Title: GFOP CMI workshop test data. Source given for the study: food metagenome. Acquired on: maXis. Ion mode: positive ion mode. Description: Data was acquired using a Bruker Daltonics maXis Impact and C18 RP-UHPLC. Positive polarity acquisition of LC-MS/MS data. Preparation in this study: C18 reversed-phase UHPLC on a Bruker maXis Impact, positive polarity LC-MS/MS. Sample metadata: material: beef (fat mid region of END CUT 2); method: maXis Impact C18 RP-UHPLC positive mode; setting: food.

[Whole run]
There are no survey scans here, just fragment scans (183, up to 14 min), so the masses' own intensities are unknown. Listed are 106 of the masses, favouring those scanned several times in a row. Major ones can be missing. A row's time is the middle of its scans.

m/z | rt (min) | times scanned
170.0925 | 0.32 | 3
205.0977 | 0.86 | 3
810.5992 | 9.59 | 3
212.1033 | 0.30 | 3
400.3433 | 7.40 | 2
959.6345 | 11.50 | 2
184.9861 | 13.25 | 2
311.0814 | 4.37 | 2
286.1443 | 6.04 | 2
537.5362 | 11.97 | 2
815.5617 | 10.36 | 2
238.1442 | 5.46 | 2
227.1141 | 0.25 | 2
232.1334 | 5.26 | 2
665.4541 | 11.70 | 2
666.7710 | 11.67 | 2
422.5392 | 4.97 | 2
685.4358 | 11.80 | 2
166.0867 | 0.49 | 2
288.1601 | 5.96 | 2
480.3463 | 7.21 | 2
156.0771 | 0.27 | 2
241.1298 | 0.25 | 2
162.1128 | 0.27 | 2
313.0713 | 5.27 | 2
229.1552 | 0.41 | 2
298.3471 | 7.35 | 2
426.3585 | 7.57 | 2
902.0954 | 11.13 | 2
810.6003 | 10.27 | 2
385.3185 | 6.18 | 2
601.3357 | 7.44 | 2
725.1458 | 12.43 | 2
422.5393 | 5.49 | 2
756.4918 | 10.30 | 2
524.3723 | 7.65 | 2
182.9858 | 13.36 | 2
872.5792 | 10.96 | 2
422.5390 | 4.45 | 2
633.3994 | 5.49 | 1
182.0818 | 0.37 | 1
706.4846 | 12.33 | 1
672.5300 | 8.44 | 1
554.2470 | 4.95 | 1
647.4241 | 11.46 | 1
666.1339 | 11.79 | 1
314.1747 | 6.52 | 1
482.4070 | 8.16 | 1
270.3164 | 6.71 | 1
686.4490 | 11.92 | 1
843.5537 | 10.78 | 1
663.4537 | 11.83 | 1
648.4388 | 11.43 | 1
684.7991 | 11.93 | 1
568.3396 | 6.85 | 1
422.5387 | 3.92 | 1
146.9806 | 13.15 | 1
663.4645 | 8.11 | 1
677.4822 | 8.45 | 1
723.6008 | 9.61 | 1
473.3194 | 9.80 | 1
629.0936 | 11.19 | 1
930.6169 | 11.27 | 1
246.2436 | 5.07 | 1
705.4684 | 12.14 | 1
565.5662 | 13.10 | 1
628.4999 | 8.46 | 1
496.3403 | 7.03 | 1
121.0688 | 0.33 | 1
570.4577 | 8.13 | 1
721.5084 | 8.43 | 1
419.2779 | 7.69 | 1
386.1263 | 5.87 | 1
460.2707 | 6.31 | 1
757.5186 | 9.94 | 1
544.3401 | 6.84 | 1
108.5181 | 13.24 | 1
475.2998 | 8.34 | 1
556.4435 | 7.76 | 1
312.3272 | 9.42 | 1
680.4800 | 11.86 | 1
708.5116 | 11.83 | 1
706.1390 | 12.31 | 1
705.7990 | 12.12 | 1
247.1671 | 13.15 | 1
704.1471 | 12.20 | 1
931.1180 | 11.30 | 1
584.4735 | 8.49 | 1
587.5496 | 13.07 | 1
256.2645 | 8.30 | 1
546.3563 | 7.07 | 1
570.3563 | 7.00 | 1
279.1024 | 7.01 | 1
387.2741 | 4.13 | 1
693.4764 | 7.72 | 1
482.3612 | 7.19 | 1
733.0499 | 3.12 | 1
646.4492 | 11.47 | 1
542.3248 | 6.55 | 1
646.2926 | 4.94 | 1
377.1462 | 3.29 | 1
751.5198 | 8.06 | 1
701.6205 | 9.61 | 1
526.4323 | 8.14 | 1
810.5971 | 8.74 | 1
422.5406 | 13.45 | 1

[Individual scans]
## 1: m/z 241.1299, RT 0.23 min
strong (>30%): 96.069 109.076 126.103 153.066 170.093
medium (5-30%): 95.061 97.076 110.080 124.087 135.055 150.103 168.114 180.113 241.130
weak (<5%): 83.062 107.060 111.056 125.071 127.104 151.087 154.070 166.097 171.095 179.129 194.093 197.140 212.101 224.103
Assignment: C10H16N4O3, seen as [M+H]+. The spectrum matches Anserine, Cn1cncc1CC(N=C(O)CCN)C(=O)O (MSI level 2). Belongs to Organic acids and derivatives > Peptidomimetics.
Fragment ions: 95.061 = C5H7N2+ from *Cc1cncn1C; 97.076 = C5H9N2+ from *Cc1cncn1C; 107.060 = C6H7N2+; 109.076 = C6H9N2+; 111.056 = C5H7N2O+; 124.087 = C6H10N3+; 125.071 = C6H9N2O+; 126.103 = C6H12N3+; 135.055 = C7H7N2O+; 150.103 = C8H12N3+ (C2H5NO3 lost); 153.066 = C7H9N2O2+ from *C(Cc1cncn1C)C(=O)O; 168.114 = C8H14N3O+ (C2H3NO2 lost); 170.093 = C7H12N3O2+ (C3H5NO lost); 179.129 = C9H15N4+ (CH2O3 lost); 180.113 = C9H14N3O+ (CH3NO2 lost); 194.093 = C9H12N3O2+ (CH5NO lost); 197.140 = C9H17N4O+ (CO2 lost); 224.103 = C10H14N3O3+ (NH3 lost); 241.130 = C10H17N4O3+ (precursor)

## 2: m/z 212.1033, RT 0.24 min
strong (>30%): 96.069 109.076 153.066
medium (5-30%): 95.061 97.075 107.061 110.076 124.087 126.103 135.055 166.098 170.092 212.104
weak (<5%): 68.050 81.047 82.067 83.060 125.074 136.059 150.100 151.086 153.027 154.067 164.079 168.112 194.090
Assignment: [M+H]+ of C9H13N3O3, probably N-Acetyl-3-methylhistidine, CC(=O)NC(Cc1cncn1C)C(=O)O. (p = 0.78). Class: Carboxylic acids and derivatives.
Fragment ions: 95.061 = C5H7N2+ from *Cc1cncn1C; 107.061 = C6H7N2+; 109.076 = C6H9N2+; 124.087 = C6H10N3+ (C3H4O3 lost); 126.103 = C6H12N3+ (C3H2O3 lost); 135.055 = C7H7N2O+ (C2H7NO2 lost); 153.066 = C7H9N2O2+ from *C(Cc1cncn1C)C(=O)O; 166.098 = C8H12N3O+ (CH2O2 lost); 170.092 = C7H12N3O2+ (C2H2O lost); 212.104 = C9H14N3O3+ (precursor)
Possible structures for C9H13N3O3 [M+H]+ (probability): N-Acetyl-3-methylhistidine, CC(=O)NC(Cc1cncn1C)C(=O)O: 78%; N-Acetyl-1-methyl-histidine, CC(=O)NC(Cc1cn(C)cn1)C(=O)O: 3%; none of these: 19%

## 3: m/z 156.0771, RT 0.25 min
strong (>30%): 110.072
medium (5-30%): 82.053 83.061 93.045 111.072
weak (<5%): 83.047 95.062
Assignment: C6H9N3O2, seen as [M+H]+. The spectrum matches histidine, NC(Cc1cnc[nH]1)C(=O)O (MSI level 2). Compound class: Organic acids and derivatives / Carboxylic acids and derivatives.
Fragment ions: 83.061 = C4H7N2+ from *Cc1cnc[nH]1; 93.045 = C5H5N2+ (CH5NO2 lost); 110.072 = C5H8N3+ histidine immonium

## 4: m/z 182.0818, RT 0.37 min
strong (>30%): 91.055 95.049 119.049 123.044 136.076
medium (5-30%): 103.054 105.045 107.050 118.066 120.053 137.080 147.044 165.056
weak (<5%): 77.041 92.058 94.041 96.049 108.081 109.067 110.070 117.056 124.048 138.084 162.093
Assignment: Putatively Tyrosine (C9H11NO3, [M+H]+): NC(Cc1ccc(O)cc1)C(=O)O. Belongs to Organic acids and derivatives / Carboxylic acids and derivatives.
Fragment ions: 91.055 = C7H7+ benzyl/tropylium; 95.049 = C6H7O+ from *c1ccc(O)cc1; 103.054 = C8H7+ (CH5NO3 lost); 107.050 = C7H7O+ hydroxybenzyl; 117.056 = C5H9O3+ (C4H3N lost); 118.066 = C8H8N+ (CH2O2 + H2O lost); 119.049 = C8H7O+ (CH5NO2 lost); 123.044 = C7H7O2+ (C2H5NO lost); 136.076 = C8H10NO+ tyrosine immonium; 147.044 = C9H7O2+ (H2O + NH3 lost)

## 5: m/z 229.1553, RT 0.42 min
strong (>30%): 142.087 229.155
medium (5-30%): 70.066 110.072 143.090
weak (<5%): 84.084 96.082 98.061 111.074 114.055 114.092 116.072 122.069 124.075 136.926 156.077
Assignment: [M]+ of C11H21N2O3, probably Tmap, CC(C(=O)N1CCCC1C(=O)[O-])[N+](C)(C)C. (p = 0.77).
Fragment ions: 70.066 = C4H8N+ pyrrolinium (proline/pyrrolidine immonium); 98.061 = C5H8NO+; 114.055 = C5H8NO2+; 114.092 = C6H12NO+; 142.087 = C7H12NO2+ (C4H9NO lost); 229.155 = C11H21N2O3+ (precursor)
Possible structures for C11H20N2O3 [M]+ (probability): Tmap, CC(C(=O)N1CCCC1C(=O)[O-])[N+](C)(C)C: 77%; none of these: 23%

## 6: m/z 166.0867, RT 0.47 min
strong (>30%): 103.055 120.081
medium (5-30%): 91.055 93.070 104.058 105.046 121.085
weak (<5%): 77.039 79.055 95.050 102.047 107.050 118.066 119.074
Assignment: [M+H]+, C9H11NO2, NC(Cc1ccccc1)C(=O)O, Phenylalanine [level 2]. Belongs to Organic acids and derivatives > Carboxylic acids and derivatives.
Fragment ions: 79.055 = C6H7+ from *c1ccccc1; 91.055 = C7H7+ benzyl/tropylium; 93.070 = C7H9+ from *Cc1ccccc1; 95.050 = C6H7O+ (C3H5NO lost); 103.055 = C8H7+ (CH5NO2 lost); 118.066 = C8H8N+ (CH4O2 lost); 120.081 = C8H10N+ phenylalanine immonium

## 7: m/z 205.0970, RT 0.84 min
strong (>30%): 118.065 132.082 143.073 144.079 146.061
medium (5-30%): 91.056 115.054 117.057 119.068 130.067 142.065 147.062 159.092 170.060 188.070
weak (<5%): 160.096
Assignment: [M+H]+ of Tryptophan (C11H12N2O2); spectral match. NC(Cc1c[nH]c2ccccc12)C(=O)O. Belongs to Organoheterocyclic compounds > Indoles and derivatives.
Fragment ions: 115.054 = C9H7+ (C2H6N2O2 lost); 117.057 = C8H7N+•; 118.065 = C8H8N+ from *c1c[nH]c2ccccc12; 132.082 = C9H10N+ from *Cc1c[nH]c2ccccc12; 142.065 = C10H8N+ (CH5NO2 lost); 143.073 = C10H9N+•; 146.061 = C9H8NO+ (C2H5NO lost); 159.092 = C10H11N2+ tryptophan immonium; 188.070 = C11H10NO2+ (NH3 lost)

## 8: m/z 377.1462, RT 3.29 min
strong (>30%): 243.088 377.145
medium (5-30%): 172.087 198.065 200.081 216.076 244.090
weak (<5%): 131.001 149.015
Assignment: Riboflavin, Cc1cc2nc3c(=O)[nH]c(=O)nc-3n(CC(O)C(O)C(O)CO)c2cc1C; C17H20N4O6, [M+H]+. No standard was run. (p = 0.95). Class: Pteridines and derivatives.
Fragment ions: 172.087 = C10H10N3+; 216.076 = C8H12N2O5+•; 377.145 = C17H21N4O6+ (precursor)
Possible structures for C17H20N4O6 [M+H]+ (probability): Riboflavin, Cc1cc2nc3c(=O)[nH]c(=O)nc-3n(CC(O)C(O)C(O)CO)c2cc1C: 95%; none of these: 5%

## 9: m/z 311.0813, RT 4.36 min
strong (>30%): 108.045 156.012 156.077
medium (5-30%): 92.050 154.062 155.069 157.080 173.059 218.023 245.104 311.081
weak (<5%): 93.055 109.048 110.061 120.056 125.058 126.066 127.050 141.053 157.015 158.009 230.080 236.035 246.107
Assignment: [M+H]+ of C12H14N4O4S, probably Sulfadimethoxine, COc1cc(NS(=O)(=O)c2ccc(N)cc2)nc(OC)n1. (p = 0.79). Class: Benzene and substituted derivatives.
Fragment ions: 92.050 = C6H6N+ from *c1ccc(N)cc1; 108.045 = C6H6NO+; 154.062 = C6H8N3O2+ from *Nc1cc(OC)nc(OC)n1; 156.012 = C6H6NO2S+ from *S(=O)(=O)c1ccc(N)cc1; 156.077 = C6H10N3O2+ from *Nc1cc(OC)nc(OC)n1; 218.023 = C6H8N3O4S+ from *S(=O)(=O)Nc1cc(OC)nc(OC)n1; 245.104 = C12H13N4O2+ (H2O2S lost); 311.081 = C12H15N4O4S+ (precursor)
Possible structures for C12H14N4O4S [M+H]+ (probability): Sulfadimethoxine, COc1cc(NS(=O)(=O)c2ccc(N)cc2)nc(OC)n1: 79%; sulphamoprine, COc1cc(OC)nc(NS(=O)(=O)c2ccc(N)cc2)n1: 9%; Sulfadoxine, COc1ncnc(NS(=O)(=O)c2ccc(N)cc2)c1OC: 5%; none of these: 7%

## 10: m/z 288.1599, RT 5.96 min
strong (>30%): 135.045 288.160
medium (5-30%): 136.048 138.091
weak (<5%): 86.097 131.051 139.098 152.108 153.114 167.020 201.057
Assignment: C17H21NO3, seen as [M+H]+. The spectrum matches Piperanine, O=C(C=CCCc1ccc2c(c1)OCO2)N1CCCCC1 (MSI level 2). (Benzodioxoles).
Fragment ions: 135.045 = C8H7O2+ methylenedioxybenzyl or methoxybenzoyl; 152.108 = C9H14NO+ from *CC=CC(=O)N1CCCCC1; 288.160 = C17H22NO3+ (precursor)

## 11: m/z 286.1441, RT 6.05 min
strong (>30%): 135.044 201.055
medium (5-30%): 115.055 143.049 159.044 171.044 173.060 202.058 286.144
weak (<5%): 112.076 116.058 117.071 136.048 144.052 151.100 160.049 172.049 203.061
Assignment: Neutral formula C17H19NO3 ([M+H]+); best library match Piperine, SMILES O=C(C=CC=Cc1ccc2c(c1)OCO2)N1CCCCC1. Belongs to Alkaloids and derivatives.
Fragment ions: 112.076 = C6H10NO+ from *C(=O)N1CCCCC1; 115.055 = C9H7+; 135.044 = C8H7O2+; 143.049 = C10H7O+; 171.044 = C11H7O2+; 173.060 = C11H9O2+ from *C=CC=Cc1ccc2c(c1)OCO2; 201.055 = C12H9O3+ from *C(=O)C=CC=Cc1ccc2c(c1)OCO2; 286.144 = C17H20NO3+ (precursor)

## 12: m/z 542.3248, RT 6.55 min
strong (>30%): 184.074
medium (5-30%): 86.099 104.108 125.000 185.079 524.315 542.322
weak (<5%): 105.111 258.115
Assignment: [M+H]+ of LPC 20:5, C28H48NO7P (rule-based lipid annotation).
Fragment ions: 104.108 = C5H14NO+; 125.000 = C2H6O4P+; 184.074 = C5H15NO4P+; 524.315 = C28H47NO6P+ (H2O lost); 542.322 = C28H49NO7P+ (precursor)

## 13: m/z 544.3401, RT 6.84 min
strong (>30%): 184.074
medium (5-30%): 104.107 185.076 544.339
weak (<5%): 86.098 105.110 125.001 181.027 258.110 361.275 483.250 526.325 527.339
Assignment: [M+H]+ of LPC 20:4, C28H50NO7P (rule-based lipid annotation).
Fragment ions: 104.107 = C5H14NO+; 184.074 = C5H15NO4P+; 544.339 = C28H51NO7P+ (precursor)

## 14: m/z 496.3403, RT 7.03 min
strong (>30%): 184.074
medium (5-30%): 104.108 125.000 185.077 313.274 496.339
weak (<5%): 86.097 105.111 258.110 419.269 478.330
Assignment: Lipid: LPC 16:0 (C24H50NO7P, [M+H]+).
Fragment ions: 104.108 = C5H14NO+; 125.000 = C2H6O4P+; 184.074 = C5H15NO4P+; 313.274 = C19H37O3+; 478.330 = C24H49NO6P+ (H2O lost); 496.339 = C24H51NO7P+ (precursor)

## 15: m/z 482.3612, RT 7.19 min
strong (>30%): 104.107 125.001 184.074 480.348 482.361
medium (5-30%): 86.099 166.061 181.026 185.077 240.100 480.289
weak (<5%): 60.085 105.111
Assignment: Level 3: C24H52NO6P | [M+H]+ | LPC O-16:0 or isomer. The spectrum gives chain length, not branching or attachment site. Belongs to ether lysophosphatidylcholine.
Fragment ions: 104.107 = C5H14NO+; 125.001 = C2H6O4P+; 181.026 = C5H10O5P+; 184.074 = C5H15NO4P+; 240.100 = C8H19NO5P+; 482.361 = C24H53NO6P+ (precursor)

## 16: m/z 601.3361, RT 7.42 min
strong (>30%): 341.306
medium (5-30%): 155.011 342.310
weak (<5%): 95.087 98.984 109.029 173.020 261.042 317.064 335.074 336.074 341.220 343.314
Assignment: Probably LPI 18:0, C27H53O12P, as [M+H]+. (p = 0.78).
Fragment ions: 155.011 = C3H8O5P+; 341.306 = C21H41O3+

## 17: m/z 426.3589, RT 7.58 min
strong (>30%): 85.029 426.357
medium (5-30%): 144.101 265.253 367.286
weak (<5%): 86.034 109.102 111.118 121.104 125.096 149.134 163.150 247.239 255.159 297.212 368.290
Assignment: CAR 18:1, C25H47NO4, [M+H]+; acylcarnitine by its class-specific fragments.
Fragment ions: 85.029 = C4H5O2+; 111.118 = C8H15+; 149.134 = C11H17+; 255.159 = C14H23O4+; 265.253 = C18H33O+; 367.286 = C22H39O4+ (C3H9N lost); 426.357 = C25H48NO4+ (precursor)

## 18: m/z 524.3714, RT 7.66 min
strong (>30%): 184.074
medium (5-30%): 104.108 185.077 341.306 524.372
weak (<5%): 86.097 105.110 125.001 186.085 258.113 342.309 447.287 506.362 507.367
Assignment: Fragments are those of a lysophosphatidylcholine. Mass fits LPC 18:0, C26H54NO7P, as [M+H]+.
Fragment ions: 86.097 = C5H12N+; 104.108 = C5H14NO+; 125.001 = C2H6O4P+; 184.074 = C5H15NO4P+; 341.306 = C21H41O3+; 524.372 = C26H55NO7P+ (precursor)

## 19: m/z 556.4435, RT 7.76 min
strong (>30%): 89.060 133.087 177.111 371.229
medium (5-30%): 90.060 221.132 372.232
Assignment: [M+NH4]+ of C28H58O9; probably Octaethylene glycol monododecyl ether, CCCCCCCCCCCCOCCOCCOCCOCCOCCOCCOCCOCCO or a near isomer. (p = 0.74). Class: Organooxygen compounds.
Fragment ions: 89.060 = C4H9O2+; 133.087 = C6H13O3+; 371.229 = C16H35O9+

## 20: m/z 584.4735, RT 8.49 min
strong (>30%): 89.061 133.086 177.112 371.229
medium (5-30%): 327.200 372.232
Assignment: Tentatively CCCCCCCCCCCCCCOCCOCCOCCOCCOCCOCCOCCOCCO or a related isomer (C30H62O9, [M+NH4]+). (p = 0.58). Class: Organooxygen compounds.
Fragment ions: 133.086 = C6H13O3+; 177.112 = C8H17O4+; 371.229 = C16H35O9+

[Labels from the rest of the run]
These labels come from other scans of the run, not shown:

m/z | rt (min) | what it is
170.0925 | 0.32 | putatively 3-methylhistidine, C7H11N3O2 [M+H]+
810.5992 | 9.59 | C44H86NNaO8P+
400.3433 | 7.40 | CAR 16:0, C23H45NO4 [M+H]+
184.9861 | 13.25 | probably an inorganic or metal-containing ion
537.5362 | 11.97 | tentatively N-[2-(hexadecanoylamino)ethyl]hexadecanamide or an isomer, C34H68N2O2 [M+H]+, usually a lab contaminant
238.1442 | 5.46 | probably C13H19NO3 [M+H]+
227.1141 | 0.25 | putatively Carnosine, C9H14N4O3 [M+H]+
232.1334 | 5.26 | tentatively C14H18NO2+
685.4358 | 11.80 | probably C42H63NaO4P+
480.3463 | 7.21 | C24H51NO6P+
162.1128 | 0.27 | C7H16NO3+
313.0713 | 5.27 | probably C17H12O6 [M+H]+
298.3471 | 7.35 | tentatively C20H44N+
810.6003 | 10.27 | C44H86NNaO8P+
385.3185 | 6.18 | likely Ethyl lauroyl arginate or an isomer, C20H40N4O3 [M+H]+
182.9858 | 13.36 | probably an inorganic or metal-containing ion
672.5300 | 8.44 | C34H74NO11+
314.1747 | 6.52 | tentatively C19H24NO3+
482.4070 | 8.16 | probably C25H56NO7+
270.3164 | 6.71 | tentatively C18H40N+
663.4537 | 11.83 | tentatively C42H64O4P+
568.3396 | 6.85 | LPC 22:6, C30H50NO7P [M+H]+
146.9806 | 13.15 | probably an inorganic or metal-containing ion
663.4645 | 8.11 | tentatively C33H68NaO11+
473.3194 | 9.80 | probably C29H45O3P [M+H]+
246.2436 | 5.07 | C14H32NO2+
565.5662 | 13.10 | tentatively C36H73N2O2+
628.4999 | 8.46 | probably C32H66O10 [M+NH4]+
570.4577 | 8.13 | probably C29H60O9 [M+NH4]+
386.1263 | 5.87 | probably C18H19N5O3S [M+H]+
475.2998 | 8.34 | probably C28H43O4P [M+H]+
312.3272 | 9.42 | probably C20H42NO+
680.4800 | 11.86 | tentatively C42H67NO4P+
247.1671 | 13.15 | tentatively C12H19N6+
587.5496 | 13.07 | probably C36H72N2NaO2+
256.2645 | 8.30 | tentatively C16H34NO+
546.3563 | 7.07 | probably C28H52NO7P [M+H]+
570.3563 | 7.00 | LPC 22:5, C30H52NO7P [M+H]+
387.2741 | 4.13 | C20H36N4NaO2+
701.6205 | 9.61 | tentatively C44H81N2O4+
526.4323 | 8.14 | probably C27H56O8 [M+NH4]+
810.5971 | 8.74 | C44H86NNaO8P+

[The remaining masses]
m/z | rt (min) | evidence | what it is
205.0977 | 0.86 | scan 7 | putatively Tryptophan, C11H12N2O2 [M+H]+
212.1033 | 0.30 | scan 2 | likely N-Acetyl-3-methylhistidine, C9H13N3O3 [M+H]+
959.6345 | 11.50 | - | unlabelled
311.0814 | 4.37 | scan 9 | likely Sulfadimethoxine, C12H14N4O4S [M+H]+, often an added standard
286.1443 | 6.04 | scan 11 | putatively Piperine, C17H19NO3 [M+H]+
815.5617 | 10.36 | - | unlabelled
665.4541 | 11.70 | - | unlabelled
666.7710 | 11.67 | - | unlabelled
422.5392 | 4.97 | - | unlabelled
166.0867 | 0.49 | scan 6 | putatively Phenylalanine, C9H11NO2 [M+H]+
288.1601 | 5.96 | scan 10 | putatively Piperanine, C17H21NO3 [M+H]+
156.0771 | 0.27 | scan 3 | putatively histidine, C6H9N3O2 [M+H]+
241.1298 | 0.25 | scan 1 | putatively Anserine, C10H16N4O3 [M+H]+
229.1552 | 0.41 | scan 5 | likely Tmap, C11H21N2O3 [M]+
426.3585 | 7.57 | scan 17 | CAR 18:1, C25H47NO4 [M+H]+
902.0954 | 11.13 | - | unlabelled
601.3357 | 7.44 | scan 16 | likely LPI 18:0, C27H53O12P [M+H]+
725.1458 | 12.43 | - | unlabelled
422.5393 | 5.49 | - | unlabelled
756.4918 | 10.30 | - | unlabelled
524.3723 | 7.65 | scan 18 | LPC 18:0, C26H54NO7P [M+H]+
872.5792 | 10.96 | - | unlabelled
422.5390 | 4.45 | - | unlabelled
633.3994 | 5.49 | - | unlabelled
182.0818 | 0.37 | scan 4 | putatively Tyrosine, C9H11NO3 [M+H]+
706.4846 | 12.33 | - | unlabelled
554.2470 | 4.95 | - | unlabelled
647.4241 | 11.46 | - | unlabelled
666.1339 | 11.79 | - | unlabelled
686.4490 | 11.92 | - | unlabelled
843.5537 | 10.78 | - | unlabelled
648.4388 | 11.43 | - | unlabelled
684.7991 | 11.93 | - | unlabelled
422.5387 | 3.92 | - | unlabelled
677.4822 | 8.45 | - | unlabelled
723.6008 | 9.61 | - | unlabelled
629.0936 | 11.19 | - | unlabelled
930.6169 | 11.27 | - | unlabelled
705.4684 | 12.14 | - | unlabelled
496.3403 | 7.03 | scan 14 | LPC 16:0, C24H50NO7P [M+H]+
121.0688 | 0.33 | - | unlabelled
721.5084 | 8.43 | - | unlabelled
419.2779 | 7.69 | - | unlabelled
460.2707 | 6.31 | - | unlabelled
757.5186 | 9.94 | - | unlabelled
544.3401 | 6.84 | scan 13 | LPC 20:4, C28H50NO7P [M+H]+
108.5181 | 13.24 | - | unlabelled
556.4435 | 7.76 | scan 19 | likely Octaethylene glycol monododecyl ether or an isomer, C28H58O9 [M+NH4]+, usually a lab contaminant
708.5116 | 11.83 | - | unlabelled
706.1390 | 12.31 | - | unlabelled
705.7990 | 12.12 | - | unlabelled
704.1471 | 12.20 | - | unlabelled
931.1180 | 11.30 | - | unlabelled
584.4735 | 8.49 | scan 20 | tentatively CCCCCCCCCCCCCCOCCOCCOCCOCCOCCOCCOCCOCCO or an isomer, C30H62O9 [M+NH4]+, usually a lab contaminant
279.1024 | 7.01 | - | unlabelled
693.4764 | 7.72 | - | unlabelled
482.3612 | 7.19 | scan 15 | tentatively LPC O-16:0 or an isomer, C24H52NO6P [M+H]+
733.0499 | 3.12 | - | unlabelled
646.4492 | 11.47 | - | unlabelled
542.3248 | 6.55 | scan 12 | LPC 20:5, C28H48NO7P [M+H]+
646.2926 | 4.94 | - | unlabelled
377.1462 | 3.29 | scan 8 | Riboflavin, C17H20N4O6 [M+H]+
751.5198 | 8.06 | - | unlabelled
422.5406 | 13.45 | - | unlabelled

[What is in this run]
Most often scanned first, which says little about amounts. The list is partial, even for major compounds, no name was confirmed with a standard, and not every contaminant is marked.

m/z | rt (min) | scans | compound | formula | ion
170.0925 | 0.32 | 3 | putatively 3-methylhistidine | C7H11N3O2 | [M+H]+
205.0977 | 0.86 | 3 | putatively Tryptophan | C11H12N2O2 | [M+H]+
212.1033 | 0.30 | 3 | likely N-Acetyl-3-methylhistidine | C9H13N3O3 | [M+H]+
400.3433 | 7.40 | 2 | CAR 16:0 | C23H45NO4 | [M+H]+
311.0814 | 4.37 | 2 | likely Sulfadimethoxine, often an added standard | C12H14N4O4S | [M+H]+
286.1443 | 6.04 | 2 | putatively Piperine | C17H19NO3 | [M+H]+
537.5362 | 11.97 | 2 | tentatively N-[2-(hexadecanoylamino)ethyl]hexadecanamide or an isomer, usually a lab contaminant | C34H68N2O2 | [M+H]+
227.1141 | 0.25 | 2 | putatively Carnosine | C9H14N4O3 | [M+H]+
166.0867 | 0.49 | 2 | putatively Phenylalanine | C9H11NO2 | [M+H]+
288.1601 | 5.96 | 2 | putatively Piperanine | C17H21NO3 | [M+H]+
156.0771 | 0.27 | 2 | putatively histidine | C6H9N3O2 | [M+H]+
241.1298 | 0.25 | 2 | putatively Anserine | C10H16N4O3 | [M+H]+
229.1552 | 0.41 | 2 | likely Tmap | C11H21N2O3 | [M]+
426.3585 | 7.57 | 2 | CAR 18:1 | C25H47NO4 | [M+H]+
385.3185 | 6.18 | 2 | likely Ethyl lauroyl arginate or an isomer | C20H40N4O3 | [M+H]+
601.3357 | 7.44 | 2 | likely LPI 18:0 | C27H53O12P | [M+H]+
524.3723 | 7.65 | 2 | LPC 18:0 | C26H54NO7P | [M+H]+
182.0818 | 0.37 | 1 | putatively Tyrosine | C9H11NO3 | [M+H]+
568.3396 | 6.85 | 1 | LPC 22:6 | C30H50NO7P | [M+H]+
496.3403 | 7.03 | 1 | LPC 16:0 | C24H50NO7P | [M+H]+
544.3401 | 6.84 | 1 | LPC 20:4 | C28H50NO7P | [M+H]+
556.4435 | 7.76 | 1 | likely Octaethylene glycol monododecyl ether or an isomer, usually a lab contaminant | C28H58O9 | [M+NH4]+
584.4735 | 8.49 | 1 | tentatively CCCCCCCCCCCCCCOCCOCCOCCOCCOCCOCCOCCOCCO or an isomer, usually a lab contaminant | C30H62O9 | [M+NH4]+
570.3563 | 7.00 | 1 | LPC 22:5 | C30H52NO7P | [M+H]+
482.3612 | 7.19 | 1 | tentatively LPC O-16:0 or an isomer | C24H52NO6P | [M+H]+
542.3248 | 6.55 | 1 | LPC 20:5 | C28H48NO7P | [M+H]+
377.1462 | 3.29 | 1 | Riboflavin | C17H20N4O6 | [M+H]+